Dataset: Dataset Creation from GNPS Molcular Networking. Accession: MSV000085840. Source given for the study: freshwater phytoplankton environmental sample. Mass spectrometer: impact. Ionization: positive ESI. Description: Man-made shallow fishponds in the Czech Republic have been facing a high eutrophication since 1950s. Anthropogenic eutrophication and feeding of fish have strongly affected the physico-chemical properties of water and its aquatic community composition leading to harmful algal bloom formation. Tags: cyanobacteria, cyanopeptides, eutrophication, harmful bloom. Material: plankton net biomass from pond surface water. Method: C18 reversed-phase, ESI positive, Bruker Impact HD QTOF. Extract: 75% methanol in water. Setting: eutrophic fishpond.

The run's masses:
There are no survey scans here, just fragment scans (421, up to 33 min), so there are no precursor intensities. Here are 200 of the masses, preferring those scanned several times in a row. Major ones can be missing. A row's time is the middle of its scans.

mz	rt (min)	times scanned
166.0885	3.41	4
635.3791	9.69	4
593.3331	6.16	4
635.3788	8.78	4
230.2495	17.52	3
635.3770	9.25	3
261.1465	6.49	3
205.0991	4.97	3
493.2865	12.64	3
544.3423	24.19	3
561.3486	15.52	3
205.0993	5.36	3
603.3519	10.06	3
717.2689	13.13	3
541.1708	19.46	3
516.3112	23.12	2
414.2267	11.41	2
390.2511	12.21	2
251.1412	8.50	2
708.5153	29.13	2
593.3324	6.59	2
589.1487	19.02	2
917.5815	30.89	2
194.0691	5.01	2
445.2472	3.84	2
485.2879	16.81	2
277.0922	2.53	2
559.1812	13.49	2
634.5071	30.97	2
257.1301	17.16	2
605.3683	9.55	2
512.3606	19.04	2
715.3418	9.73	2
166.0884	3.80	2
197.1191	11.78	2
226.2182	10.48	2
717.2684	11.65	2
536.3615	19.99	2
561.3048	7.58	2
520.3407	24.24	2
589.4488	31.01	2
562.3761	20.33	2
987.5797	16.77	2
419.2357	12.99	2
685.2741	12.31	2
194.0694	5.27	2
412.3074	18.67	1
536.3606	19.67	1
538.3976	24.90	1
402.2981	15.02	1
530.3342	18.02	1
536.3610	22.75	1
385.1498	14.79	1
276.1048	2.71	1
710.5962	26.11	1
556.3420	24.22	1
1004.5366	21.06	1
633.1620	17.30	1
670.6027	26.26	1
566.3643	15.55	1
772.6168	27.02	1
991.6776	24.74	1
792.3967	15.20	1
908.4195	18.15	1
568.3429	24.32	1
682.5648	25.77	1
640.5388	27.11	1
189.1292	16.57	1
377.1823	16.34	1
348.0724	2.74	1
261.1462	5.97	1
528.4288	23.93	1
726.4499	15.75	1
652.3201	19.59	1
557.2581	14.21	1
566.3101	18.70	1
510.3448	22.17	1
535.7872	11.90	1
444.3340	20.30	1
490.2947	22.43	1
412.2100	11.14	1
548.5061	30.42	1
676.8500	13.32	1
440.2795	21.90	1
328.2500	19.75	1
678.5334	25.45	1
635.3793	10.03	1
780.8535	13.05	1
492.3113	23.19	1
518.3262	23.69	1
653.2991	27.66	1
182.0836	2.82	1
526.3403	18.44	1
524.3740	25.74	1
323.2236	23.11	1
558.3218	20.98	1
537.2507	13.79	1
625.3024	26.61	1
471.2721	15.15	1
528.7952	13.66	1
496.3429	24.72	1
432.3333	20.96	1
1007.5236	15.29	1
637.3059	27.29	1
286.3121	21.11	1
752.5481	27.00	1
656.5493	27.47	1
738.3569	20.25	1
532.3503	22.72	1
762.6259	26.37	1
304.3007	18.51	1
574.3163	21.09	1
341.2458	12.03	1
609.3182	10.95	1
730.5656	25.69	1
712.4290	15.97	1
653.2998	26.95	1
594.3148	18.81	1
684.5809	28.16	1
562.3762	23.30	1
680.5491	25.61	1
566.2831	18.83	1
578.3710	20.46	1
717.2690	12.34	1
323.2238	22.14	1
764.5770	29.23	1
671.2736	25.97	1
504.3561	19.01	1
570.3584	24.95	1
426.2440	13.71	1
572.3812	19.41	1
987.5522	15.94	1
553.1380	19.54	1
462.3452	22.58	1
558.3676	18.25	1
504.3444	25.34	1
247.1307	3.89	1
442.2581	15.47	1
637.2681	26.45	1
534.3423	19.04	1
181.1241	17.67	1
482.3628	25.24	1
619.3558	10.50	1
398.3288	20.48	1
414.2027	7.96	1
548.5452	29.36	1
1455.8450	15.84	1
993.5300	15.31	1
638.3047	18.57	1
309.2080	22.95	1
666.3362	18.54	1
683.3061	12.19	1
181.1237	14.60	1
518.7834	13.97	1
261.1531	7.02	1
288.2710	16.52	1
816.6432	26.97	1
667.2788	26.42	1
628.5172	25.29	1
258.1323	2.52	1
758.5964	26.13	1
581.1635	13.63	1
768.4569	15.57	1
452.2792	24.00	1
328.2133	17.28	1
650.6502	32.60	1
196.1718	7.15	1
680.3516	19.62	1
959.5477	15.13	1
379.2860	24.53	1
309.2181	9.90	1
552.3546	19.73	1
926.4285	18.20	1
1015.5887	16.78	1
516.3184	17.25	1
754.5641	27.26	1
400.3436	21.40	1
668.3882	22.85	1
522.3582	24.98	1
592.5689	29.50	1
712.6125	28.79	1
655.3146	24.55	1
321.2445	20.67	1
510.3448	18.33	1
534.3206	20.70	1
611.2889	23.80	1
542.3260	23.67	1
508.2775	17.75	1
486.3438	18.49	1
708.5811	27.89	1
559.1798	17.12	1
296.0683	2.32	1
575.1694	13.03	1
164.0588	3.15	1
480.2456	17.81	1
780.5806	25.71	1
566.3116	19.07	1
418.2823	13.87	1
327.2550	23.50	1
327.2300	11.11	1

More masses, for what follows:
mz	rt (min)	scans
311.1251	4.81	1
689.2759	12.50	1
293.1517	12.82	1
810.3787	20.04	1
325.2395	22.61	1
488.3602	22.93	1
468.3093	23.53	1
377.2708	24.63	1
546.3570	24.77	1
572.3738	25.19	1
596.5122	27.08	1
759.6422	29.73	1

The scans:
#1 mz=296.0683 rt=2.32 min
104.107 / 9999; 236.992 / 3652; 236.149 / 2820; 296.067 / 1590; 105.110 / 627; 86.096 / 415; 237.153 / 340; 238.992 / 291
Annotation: C8H20NO6P, seen as [M+K]+; assigned to Glycero-3-phosphocholine, C[N+](C)(C)CCOP(=O)([O-])OCC(O)CO.
Fragment ions:
86.096: C5H12N+
104.107: C5H14NO+ choline
236.992: C5H11KO6P+
296.067: C8H20KNO6P+ (precursor)
Candidates for C8H20NO6P [M+K]+, with the chance of each:
Glycero-3-phosphocholine, C[N+](C)(C)CCOP(=O)([O-])OCC(O)CO 0.93
none of these 0.07

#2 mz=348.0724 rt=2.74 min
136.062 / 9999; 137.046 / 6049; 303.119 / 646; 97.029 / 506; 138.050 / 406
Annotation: [M+H]+ of C10H14N5O7P; probably adenosine 5'-monophosphate, Nc1ncnc2c1ncn2C1OC(COP(=O)(O)O)C(O)C1O or a near isomer.
Fragment ions:
97.029: C5H5O2+
136.062: C5H6N5+
137.046: C5H5N4O+
Candidates for C10H14N5O7P [M+H]+, with the chance of each:
adenosine 5'-monophosphate, Nc1ncnc2c1ncn2C1OC(COP(=O)(O)O)C(O)C1O 0.39
2'-Adenylic acid, Nc1ncnc2c1ncn2C1OC(CO)C(O)C1OP(=O)(O)O 0.18
3'-AMP, Nc1ncnc2c1ncn2C1OC(CO)C(OP(=O)(O)O)C1O 0.14
N=c1ncn(C2OC(COP(=O)(O)O)C(O)C2O)c2nc[nH]c12 0.07
Alpha-adenosine monophosphate, Nc1ncnc2ncn(C3OC(COP(=O)(O)O)C(O)C3O)c12 0.04
none of these 0.18

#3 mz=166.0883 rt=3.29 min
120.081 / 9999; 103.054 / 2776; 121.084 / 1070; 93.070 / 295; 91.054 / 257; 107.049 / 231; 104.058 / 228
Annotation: C9H11NO2, seen as [M+H]+; assigned to Phenylalanine, NC(Cc1ccccc1)C(=O)O.
Fragment ions:
103.054: C8H7+
120.081: C8H10N+ phenylalanine immonium
Candidates for C9H11NO2 [M+H]+, with the chance of each:
Phenylalanine, NC(Cc1ccccc1)C(=O)O 0.94
none of these 0.06

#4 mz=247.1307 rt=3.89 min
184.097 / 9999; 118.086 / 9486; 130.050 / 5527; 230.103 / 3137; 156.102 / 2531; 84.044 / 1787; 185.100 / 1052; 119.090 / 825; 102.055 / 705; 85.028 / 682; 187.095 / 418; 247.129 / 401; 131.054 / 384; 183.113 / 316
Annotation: Likely gamma-glutamylvaline, CC(C)C(NC(=O)CCC(N)C(=O)O)C(=O)O (C10H18N2O5, [M+H]+).
Fragment ions:
84.044: C4H6NO+
85.028: C4H5O2+
102.055: C4H8NO2+
118.086: C5H12NO2+
130.050: C5H8NO3+
156.102: C8H14NO2+
184.097: C9H14NO3+
230.103: C10H16NO5+
247.129: C10H19N2O5+ (precursor)
Candidates for C10H18N2O5 [M+H]+, with the chance of each:
gamma-glutamylvaline, CC(C)C(NC(=O)CCC(N)C(=O)O)C(=O)O 0.71
2-amino-5-[[(1S)-1-carboxybutyl]amino]-5-oxopentanoic acid, CCCC(NC(=O)CCC(N)C(=O)O)C(=O)O 0.08
none of these 0.21

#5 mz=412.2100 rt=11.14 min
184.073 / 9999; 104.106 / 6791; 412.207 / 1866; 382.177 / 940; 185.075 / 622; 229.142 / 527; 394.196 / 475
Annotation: A weak lead: LPC 9:1;O, C17H34NO8P, [M+H]+. A better scan would help confirm this.
Fragment ions:
104.106: C5H14NO+
184.073: C5H15NO4P+
412.207: C17H35NO8P+ (precursor)

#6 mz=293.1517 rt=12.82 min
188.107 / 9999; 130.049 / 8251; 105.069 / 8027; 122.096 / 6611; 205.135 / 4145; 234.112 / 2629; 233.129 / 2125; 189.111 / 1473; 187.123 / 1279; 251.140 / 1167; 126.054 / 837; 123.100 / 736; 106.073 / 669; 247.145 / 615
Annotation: Tentatively 2-acetamido-5-oxo-5-(2-phenylethylamino)pentanoic acid, CC(=O)NC(CCC(=O)NCCc1ccccc1)C(=O)O (C15H20N2O4, [M+H]+).
Fragment ions:
105.069: C8H9+
122.096: C8H12N+
126.054: C6H8NO2+
130.049: C5H8NO3+
187.123: C12H15N2+
188.107: C12H14NO+
205.135: C12H17N2O+
233.129: C13H17N2O2+
234.112: C13H16NO3+
247.145: C14H19N2O2+
251.140: C13H19N2O3+
Candidates for C15H20N2O4 [M+H]+, with the chance of each:
2-acetamido-5-oxo-5-(2-phenylethylamino)pentanoic acid, CC(=O)NC(CCC(=O)NCCc1ccccc1)C(=O)O 0.70
none of these 0.30

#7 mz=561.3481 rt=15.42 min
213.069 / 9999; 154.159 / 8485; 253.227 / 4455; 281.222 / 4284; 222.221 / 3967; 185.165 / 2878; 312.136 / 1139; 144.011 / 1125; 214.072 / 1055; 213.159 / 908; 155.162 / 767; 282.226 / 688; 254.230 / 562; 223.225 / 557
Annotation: [M+H]+ of C30H48N4O4S; a weak lead is Aeruginosamide, CCC(C)C(C(=O)NC(C(=O)N1CCCC1c1nc(C(=O)OC)cs1)C(C)C)N(CC=C(C)C)CC=C(C)C or something close to it.
Fragment ions:
144.011: C5H6NO2S+
154.159: C10H20N+
185.165: C10H21N2O+
213.159: C11H21N2O2+
222.221: C15H28N+
253.227: C15H29N2O+
281.222: C16H29N2O2+

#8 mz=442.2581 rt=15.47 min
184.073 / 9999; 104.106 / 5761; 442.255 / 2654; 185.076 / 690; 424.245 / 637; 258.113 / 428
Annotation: A weak lead: LPC 11:0;O, C19H40NO8P, [M+H]+.
Fragment ions:
104.106: C5H14NO+
184.073: C5H15NO4P+
424.245: C19H39NO7P+
442.255: C19H41NO8P+ (precursor)

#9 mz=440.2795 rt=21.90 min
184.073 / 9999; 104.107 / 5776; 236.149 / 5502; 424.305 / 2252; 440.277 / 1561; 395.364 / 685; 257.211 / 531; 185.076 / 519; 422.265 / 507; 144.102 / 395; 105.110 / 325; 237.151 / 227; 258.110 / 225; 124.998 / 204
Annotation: Fragments are those of a lysophosphatidylcholine. Mass fits LPC 12:0, C20H42NO7P, as [M+H]+.
Fragment ions:
104.107: C5H14NO+
184.073: C5H15NO4P+
257.211: C15H29O3+
422.265: C20H41NO6P+
440.277: C20H43NO7P+ (precursor)

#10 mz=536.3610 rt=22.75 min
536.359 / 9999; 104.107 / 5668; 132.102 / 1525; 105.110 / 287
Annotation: [M+H]+ of C30H49NO7; probably LDGCC 20:5, CCC=CCC=CCC=CCC=CCC=CCCCC(=O)OCC(O)COC(OCC[N+](C)(C)C)C(=O)[O-] or a near isomer.
Fragment ions:
104.107: C5H14NO+
132.102: C6H14NO2+
536.359: C30H50NO7+ (precursor)

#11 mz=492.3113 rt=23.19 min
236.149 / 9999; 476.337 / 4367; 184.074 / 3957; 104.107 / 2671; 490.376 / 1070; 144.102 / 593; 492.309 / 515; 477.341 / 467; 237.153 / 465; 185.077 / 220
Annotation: LPC 16:2, C24H46NO7P, [M+H]+; lysophosphatidylcholine by its class-specific fragments.
Fragment ions:
104.107: C5H14NO+
144.102: C7H14NO2+
184.074: C5H15NO4P+
492.309: C24H47NO7P+ (precursor)

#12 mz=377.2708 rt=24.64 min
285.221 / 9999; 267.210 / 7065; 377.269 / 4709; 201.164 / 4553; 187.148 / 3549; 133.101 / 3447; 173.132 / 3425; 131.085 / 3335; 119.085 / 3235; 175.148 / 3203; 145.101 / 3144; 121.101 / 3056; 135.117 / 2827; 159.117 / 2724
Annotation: Probably MG 20:5, C23H36O4, as [M+H]+.
Fragment ions:
119.085: C9H11+
121.101: C9H13+
131.085: C10H11+
133.101: C10H13+
135.117: C10H15+
145.101: C11H13+
159.117: C12H15+
173.132: C13H17+
175.148: C13H19+
187.148: C14H19+
201.164: C15H21+
267.210: C20H27+
285.221: C20H29O+
377.269: C23H37O4+ (precursor)

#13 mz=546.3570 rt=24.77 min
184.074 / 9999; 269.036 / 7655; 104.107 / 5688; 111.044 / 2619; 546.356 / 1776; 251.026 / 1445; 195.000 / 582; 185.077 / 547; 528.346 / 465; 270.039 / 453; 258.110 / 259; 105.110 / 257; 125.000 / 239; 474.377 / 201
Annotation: [M+H]+ of LPC 20:3, C28H52NO7P (rule-based lipid annotation).
Fragment ions:
104.107: C5H14NO+
111.044: C6H7O2+
184.074: C5H15NO4P+
528.346: C28H51NO6P+
546.356: C28H53NO7P+ (precursor)

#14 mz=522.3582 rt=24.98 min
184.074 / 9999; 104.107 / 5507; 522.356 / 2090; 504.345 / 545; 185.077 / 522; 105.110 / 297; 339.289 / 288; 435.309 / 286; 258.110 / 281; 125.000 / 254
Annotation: Level 3: LPC 18:1 | C26H52NO7P | [M+H]+. The chain is known only by its carbons and double bonds.
Fragment ions:
104.107: C5H14NO+
184.074: C5H15NO4P+
504.345: C26H51NO6P+
522.356: C26H53NO7P+ (precursor)

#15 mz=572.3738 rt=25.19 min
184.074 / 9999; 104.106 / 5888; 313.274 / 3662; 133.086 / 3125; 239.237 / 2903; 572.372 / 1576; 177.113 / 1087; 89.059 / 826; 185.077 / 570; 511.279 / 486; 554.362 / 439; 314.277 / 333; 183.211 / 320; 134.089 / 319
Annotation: LPC 22:4, C30H54NO7P, [M+H]+; lysophosphatidylcholine by its class-specific fragments.
Fragment ions:
104.106: C5H14NO+
184.074: C5H15NO4P+
239.237: C16H31O+
313.274: C19H37O3+
554.362: C30H53NO6P+
572.372: C30H55NO7P+ (precursor)

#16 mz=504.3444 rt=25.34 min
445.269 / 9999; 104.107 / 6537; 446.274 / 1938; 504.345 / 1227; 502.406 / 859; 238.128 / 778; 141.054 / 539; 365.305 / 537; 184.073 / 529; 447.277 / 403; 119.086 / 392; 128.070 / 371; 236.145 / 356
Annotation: A weak lead: LPC O-16:0, C24H52NO6P, [M+Na]+.
Fragment ions:
104.107: C5H14NO+
141.054: C7H9O3+
365.305: C23H41O3+
445.269: C21H43NaO6P+
504.345: C24H52NNaO6P+ (precursor)

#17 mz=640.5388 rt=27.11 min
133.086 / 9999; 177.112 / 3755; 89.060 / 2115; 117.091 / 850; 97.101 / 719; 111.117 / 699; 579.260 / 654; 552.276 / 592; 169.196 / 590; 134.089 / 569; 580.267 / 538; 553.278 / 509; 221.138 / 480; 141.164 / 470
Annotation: [M+NH4]+ of C34H70O9; a weak lead is CCCCCCCCCCCCCCCCCCOCCOCCOCCOCCOCCOCCOCCOCCO or something close to it. Likely class: Organooxygen compounds.
Fragment ions:
97.101: C7H13+
111.117: C8H15+
117.091: C6H13O2+
141.164: C10H21+
169.196: C12H25+

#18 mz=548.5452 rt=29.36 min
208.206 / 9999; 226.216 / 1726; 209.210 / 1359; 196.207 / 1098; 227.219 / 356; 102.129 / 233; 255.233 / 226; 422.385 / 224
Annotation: A weak lead: Cer 36:1;O2, C36H71NO3, [M+H-H2O]+.
Fragment ions:
208.206: C14H26N+
226.216: C14H28NO+

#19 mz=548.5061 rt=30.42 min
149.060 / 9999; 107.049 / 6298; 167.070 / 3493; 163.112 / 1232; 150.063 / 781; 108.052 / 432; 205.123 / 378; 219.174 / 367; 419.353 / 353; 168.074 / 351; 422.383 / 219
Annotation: [M+NH4]+ of C35H62O3; probably Irganox 1076, CCCCCCCCCCCCCCCCCCOC(=O)CCc1cc(C(C)(C)C)c(O)c(C(C)(C)C)c1 or a near isomer.
Fragment ions:
107.049: C7H7O+
149.060: C9H9O2+
163.112: C11H15O+
167.070: C9H11O3+

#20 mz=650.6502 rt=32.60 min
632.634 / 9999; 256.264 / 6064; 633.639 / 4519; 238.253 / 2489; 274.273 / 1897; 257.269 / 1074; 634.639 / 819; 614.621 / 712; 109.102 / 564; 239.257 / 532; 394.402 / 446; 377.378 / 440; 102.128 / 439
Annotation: Probably Cer 42:1;O2, C42H83NO3, as [M+H]+.
Fragment ions:
102.128: C6H16N+
238.253: C16H32N+
256.264: C16H34NO+
274.273: C16H36NO2+
377.378: C26H49O+
614.621: C42H80NO+
632.634: C42H82NO2+

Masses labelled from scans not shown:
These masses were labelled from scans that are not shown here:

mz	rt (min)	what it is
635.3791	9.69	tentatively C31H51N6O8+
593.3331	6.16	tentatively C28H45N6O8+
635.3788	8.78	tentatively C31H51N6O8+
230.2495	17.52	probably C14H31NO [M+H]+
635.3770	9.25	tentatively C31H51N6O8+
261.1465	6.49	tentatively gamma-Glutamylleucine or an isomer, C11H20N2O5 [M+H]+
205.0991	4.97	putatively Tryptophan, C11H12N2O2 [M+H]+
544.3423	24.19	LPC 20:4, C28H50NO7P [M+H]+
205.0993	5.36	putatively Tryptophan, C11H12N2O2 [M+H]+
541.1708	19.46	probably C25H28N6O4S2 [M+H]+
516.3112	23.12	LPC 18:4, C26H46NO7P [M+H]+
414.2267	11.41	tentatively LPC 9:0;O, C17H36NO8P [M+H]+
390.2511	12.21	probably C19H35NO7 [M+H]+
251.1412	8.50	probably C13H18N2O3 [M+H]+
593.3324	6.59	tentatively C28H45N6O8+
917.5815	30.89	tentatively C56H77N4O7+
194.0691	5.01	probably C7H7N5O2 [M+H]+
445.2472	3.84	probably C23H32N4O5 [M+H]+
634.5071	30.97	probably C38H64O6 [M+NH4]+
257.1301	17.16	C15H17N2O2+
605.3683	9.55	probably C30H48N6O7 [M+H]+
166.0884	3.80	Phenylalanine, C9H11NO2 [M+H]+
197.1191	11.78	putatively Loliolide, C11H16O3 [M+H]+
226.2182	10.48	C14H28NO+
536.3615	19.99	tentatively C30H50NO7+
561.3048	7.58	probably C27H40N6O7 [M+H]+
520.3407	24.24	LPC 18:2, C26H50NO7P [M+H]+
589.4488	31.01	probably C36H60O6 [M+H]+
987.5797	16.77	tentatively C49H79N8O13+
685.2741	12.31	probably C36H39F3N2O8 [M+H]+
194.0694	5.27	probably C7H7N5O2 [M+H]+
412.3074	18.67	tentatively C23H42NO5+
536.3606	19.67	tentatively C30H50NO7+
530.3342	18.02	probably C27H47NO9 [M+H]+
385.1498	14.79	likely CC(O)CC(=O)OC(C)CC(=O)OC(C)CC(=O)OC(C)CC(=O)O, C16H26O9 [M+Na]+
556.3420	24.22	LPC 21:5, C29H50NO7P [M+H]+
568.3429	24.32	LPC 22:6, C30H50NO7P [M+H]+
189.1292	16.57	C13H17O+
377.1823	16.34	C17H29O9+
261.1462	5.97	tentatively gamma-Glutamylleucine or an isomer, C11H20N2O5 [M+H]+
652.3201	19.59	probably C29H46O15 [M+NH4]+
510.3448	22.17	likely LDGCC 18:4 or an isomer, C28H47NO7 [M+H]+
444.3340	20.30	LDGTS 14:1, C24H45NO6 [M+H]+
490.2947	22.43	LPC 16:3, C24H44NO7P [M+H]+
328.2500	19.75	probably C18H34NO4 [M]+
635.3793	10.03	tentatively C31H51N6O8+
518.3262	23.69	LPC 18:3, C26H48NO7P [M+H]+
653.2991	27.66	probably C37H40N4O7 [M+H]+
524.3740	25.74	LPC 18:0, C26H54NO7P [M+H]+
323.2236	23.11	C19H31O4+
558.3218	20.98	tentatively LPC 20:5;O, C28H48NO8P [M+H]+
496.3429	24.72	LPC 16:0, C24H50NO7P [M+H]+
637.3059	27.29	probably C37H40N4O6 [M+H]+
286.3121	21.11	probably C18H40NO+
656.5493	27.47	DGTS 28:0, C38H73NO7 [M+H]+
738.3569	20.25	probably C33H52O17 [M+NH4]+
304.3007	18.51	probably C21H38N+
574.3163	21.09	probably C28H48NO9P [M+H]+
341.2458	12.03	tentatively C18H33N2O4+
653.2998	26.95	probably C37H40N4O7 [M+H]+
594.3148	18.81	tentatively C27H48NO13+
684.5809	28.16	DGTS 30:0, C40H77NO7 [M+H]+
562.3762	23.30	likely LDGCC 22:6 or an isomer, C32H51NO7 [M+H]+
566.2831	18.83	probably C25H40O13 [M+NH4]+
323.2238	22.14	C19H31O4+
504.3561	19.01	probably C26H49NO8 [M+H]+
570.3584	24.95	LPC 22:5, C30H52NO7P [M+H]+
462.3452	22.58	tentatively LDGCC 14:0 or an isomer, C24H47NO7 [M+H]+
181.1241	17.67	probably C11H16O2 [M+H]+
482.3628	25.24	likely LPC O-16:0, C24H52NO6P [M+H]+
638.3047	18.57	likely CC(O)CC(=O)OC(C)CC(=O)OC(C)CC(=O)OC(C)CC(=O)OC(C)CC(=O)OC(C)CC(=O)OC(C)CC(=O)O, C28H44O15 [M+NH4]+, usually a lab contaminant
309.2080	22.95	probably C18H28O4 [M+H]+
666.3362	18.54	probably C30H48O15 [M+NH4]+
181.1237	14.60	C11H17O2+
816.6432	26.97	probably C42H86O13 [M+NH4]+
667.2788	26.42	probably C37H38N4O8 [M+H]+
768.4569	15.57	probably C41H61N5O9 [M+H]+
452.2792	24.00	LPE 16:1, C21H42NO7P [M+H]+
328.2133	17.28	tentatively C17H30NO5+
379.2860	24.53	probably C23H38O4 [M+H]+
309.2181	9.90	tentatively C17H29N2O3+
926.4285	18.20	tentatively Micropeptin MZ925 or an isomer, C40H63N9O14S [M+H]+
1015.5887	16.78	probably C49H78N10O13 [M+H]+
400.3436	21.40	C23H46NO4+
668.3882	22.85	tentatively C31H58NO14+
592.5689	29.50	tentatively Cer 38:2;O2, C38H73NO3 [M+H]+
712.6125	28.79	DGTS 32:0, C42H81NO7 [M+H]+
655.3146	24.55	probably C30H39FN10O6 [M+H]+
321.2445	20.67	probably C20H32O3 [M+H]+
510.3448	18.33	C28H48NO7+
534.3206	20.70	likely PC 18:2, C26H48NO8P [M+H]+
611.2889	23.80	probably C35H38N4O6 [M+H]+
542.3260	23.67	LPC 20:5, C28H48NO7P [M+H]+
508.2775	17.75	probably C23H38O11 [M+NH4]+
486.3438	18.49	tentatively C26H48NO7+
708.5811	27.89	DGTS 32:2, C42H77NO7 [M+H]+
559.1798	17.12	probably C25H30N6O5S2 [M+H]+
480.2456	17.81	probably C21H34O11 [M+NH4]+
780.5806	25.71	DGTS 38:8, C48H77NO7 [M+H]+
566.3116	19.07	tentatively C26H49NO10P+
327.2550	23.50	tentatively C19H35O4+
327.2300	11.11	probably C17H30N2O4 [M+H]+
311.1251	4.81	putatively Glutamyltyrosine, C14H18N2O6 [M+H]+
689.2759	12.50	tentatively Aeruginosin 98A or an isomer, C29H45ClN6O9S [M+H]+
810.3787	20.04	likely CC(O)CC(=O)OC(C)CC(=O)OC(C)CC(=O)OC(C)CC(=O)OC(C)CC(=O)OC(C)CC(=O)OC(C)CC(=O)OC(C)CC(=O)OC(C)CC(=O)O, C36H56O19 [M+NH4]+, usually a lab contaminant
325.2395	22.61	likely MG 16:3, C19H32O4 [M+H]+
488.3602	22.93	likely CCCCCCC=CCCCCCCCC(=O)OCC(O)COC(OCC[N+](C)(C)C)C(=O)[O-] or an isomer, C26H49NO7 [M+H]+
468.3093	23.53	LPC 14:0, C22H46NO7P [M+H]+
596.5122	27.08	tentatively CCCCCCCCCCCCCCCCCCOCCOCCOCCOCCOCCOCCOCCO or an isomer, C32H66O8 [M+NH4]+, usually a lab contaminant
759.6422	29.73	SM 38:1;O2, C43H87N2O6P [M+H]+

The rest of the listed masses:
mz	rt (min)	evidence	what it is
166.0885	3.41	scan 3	Phenylalanine, C9H11NO2 [M+H]+
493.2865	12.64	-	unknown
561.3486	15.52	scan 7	tentatively Aeruginosamide or an isomer, C30H48N4O4S [M+H]+
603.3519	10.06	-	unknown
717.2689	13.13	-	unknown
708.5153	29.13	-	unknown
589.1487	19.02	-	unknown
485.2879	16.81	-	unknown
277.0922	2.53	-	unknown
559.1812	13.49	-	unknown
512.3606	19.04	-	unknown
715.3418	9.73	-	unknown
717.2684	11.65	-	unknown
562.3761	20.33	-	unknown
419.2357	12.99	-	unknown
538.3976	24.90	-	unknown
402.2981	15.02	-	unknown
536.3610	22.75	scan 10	likely LDGCC 20:5 or an isomer, C30H49NO7 [M+H]+
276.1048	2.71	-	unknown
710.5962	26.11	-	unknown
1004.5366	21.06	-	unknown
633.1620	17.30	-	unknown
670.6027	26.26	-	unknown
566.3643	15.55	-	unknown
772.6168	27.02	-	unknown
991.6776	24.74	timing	probably [2M+H]+ of the molecule that gives 496.3429 (LPC 16:0)
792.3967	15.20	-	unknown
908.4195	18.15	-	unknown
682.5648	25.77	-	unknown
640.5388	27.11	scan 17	tentatively CCCCCCCCCCCCCCCCCCOCCOCCOCCOCCOCCOCCOCCOCCO or an isomer, C34H70O9 [M+NH4]+, usually a lab contaminant
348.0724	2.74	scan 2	likely adenosine 5'-monophosphate or an isomer, C10H14N5O7P [M+H]+
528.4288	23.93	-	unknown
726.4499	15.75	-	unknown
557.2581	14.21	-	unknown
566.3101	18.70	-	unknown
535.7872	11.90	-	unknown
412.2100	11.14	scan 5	tentatively LPC 9:1;O, C17H34NO8P [M+H]+
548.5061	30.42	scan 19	likely Irganox 1076 or an isomer, C35H62O3 [M+NH4]+, usually a lab contaminant
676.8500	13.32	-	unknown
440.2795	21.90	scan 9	LPC 12:0, C20H42NO7P [M+H]+
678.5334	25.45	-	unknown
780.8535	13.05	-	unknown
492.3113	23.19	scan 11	LPC 16:2, C24H46NO7P [M+H]+
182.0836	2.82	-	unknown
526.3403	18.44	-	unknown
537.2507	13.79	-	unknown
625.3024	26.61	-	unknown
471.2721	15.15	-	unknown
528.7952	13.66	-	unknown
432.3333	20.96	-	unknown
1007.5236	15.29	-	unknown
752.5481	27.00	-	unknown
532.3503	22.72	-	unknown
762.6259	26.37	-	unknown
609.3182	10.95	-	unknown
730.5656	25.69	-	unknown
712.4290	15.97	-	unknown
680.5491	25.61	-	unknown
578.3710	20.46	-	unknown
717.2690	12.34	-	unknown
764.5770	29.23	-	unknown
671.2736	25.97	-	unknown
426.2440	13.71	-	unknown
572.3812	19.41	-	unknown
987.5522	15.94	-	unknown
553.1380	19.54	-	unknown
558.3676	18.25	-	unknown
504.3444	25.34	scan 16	tentatively LPC O-16:0, C24H52NO6P [M+Na]+
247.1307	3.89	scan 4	likely gamma-glutamylvaline, C10H18N2O5 [M+H]+
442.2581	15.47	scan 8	tentatively LPC 11:0;O, C19H40NO8P [M+H]+
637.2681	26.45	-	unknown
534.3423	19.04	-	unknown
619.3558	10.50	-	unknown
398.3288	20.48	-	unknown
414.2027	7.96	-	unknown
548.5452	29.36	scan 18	tentatively Cer 36:1;O2, C36H71NO3 [M+H-H2O]+
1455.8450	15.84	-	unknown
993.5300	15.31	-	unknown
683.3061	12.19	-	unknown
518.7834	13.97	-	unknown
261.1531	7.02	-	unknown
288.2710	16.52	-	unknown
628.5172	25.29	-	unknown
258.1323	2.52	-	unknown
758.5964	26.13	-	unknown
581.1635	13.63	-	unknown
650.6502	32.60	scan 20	likely Cer 42:1;O2, C42H83NO3 [M+H]+
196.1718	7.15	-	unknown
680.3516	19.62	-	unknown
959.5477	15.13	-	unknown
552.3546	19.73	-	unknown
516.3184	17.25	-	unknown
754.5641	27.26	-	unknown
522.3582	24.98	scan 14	LPC 18:1, C26H52NO7P [M+H]+
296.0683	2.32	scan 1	Glycero-3-phosphocholine, C8H20NO6P [M+K]+
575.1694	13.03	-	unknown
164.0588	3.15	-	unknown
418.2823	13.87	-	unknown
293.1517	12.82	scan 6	tentatively 2-acetamido-5-oxo-5-(2-phenylethylamino)pentanoic acid, C15H20N2O4 [M+H]+
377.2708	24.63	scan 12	likely MG 20:5, C23H36O4 [M+H]+
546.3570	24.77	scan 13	LPC 20:3, C28H52NO7P [M+H]+
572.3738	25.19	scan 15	LPC 22:4, C30H54NO7P [M+H]+

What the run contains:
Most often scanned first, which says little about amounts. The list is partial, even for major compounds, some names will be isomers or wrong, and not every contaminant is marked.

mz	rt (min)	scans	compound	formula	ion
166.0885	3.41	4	Phenylalanine	C9H11NO2	[M+H]+
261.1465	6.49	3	tentatively gamma-Glutamylleucine or an isomer	C11H20N2O5	[M+H]+
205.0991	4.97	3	putatively Tryptophan	C11H12N2O2	[M+H]+
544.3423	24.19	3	LPC 20:4	C28H50NO7P	[M+H]+
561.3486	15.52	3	tentatively Aeruginosamide or an isomer	C30H48N4O4S	[M+H]+
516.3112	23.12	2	LPC 18:4	C26H46NO7P	[M+H]+
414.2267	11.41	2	tentatively LPC 9:0;O	C17H36NO8P	[M+H]+
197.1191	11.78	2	putatively Loliolide	C11H16O3	[M+H]+
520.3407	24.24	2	LPC 18:2	C26H50NO7P	[M+H]+
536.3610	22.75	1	likely LDGCC 20:5 or an isomer	C30H49NO7	[M+H]+
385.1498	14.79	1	likely CC(O)CC(=O)OC(C)CC(=O)OC(C)CC(=O)OC(C)CC(=O)O	C16H26O9	[M+Na]+
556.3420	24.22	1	LPC 21:5	C29H50NO7P	[M+H]+
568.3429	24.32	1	LPC 22:6	C30H50NO7P	[M+H]+
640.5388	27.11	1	tentatively CCCCCCCCCCCCCCCCCCOCCOCCOCCOCCOCCOCCOCCOCCO or an isomer, usually a lab contaminant	C34H70O9	[M+NH4]+
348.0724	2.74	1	likely adenosine 5'-monophosphate or an isomer	C10H14N5O7P	[M+H]+
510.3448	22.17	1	likely LDGCC 18:4 or an isomer	C28H47NO7	[M+H]+
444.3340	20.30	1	LDGTS 14:1	C24H45NO6	[M+H]+
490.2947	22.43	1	LPC 16:3	C24H44NO7P	[M+H]+
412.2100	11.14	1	tentatively LPC 9:1;O	C17H34NO8P	[M+H]+
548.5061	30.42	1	likely Irganox 1076 or an isomer, usually a lab contaminant	C35H62O3	[M+NH4]+
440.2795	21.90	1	LPC 12:0	C20H42NO7P	[M+H]+
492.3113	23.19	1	LPC 16:2	C24H46NO7P	[M+H]+
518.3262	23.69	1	LPC 18:3	C26H48NO7P	[M+H]+
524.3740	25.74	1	LPC 18:0	C26H54NO7P	[M+H]+
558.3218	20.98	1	tentatively LPC 20:5;O	C28H48NO8P	[M+H]+
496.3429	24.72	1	LPC 16:0	C24H50NO7P	[M+H]+
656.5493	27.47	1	DGTS 28:0	C38H73NO7	[M+H]+
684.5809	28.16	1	DGTS 30:0	C40H77NO7	[M+H]+
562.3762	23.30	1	likely LDGCC 22:6 or an isomer	C32H51NO7	[M+H]+
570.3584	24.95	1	LPC 22:5	C30H52NO7P	[M+H]+
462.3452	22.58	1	tentatively LDGCC 14:0 or an isomer	C24H47NO7	[M+H]+
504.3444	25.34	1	tentatively LPC O-16:0	C24H52NO6P	[M+Na]+
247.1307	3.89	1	likely gamma-glutamylvaline	C10H18N2O5	[M+H]+
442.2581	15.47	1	tentatively LPC 11:0;O	C19H40NO8P	[M+H]+
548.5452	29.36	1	tentatively Cer 36:1;O2	C36H71NO3	[M+H-H2O]+
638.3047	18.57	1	likely CC(O)CC(=O)OC(C)CC(=O)OC(C)CC(=O)OC(C)CC(=O)OC(C)CC(=O)OC(C)CC(=O)OC(C)CC(=O)O, usually a lab contaminant	C28H44O15	[M+NH4]+
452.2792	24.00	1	LPE 16:1	C21H42NO7P	[M+H]+
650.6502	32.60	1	likely Cer 42:1;O2	C42H83NO3	[M+H]+
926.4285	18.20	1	tentatively Micropeptin MZ925 or an isomer	C40H63N9O14S	[M+H]+
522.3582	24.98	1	LPC 18:1	C26H52NO7P	[M+H]+
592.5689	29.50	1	tentatively Cer 38:2;O2	C38H73NO3	[M+H]+
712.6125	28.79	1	DGTS 32:0	C42H81NO7	[M+H]+
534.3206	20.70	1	likely PC 18:2	C26H48NO8P	[M+H]+
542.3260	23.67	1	LPC 20:5	C28H48NO7P	[M+H]+
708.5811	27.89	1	DGTS 32:2	C42H77NO7	[M+H]+
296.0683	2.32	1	Glycero-3-phosphocholine	C8H20NO6P	[M+K]+
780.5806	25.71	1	DGTS 38:8	C48H77NO7	[M+H]+
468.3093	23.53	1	LPC 14:0	C22H46NO7P	[M+H]+
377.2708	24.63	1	likely MG 20:5	C23H36O4	[M+H]+
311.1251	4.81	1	putatively Glutamyltyrosine	C14H18N2O6	[M+H]+
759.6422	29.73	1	SM 38:1;O2	C43H87N2O6P	[M+H]+
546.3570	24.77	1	LPC 20:3	C28H52NO7P	[M+H]+
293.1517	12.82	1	tentatively 2-acetamido-5-oxo-5-(2-phenylethylamino)pentanoic acid	C15H20N2O4	[M+H]+
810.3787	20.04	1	likely CC(O)CC(=O)OC(C)CC(=O)OC(C)CC(=O)OC(C)CC(=O)OC(C)CC(=O)OC(C)CC(=O)OC(C)CC(=O)OC(C)CC(=O)OC(C)CC(=O)O, usually a lab contaminant	C36H56O19	[M+NH4]+
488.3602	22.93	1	likely CCCCCCC=CCCCCCCCC(=O)OCC(O)COC(OCC[N+](C)(C)C)C(=O)[O-] or an isomer	C26H49NO7	[M+H]+
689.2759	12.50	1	tentatively Aeruginosin 98A or an isomer	C29H45ClN6O9S	[M+H]+
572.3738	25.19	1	LPC 22:4	C30H54NO7P	[M+H]+
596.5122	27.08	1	tentatively CCCCCCCCCCCCCCCCCCOCCOCCOCCOCCOCCOCCOCCO or an isomer, usually a lab contaminant	C32H66O8	[M+NH4]+
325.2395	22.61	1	likely MG 16:3	C19H32O4	[M+H]+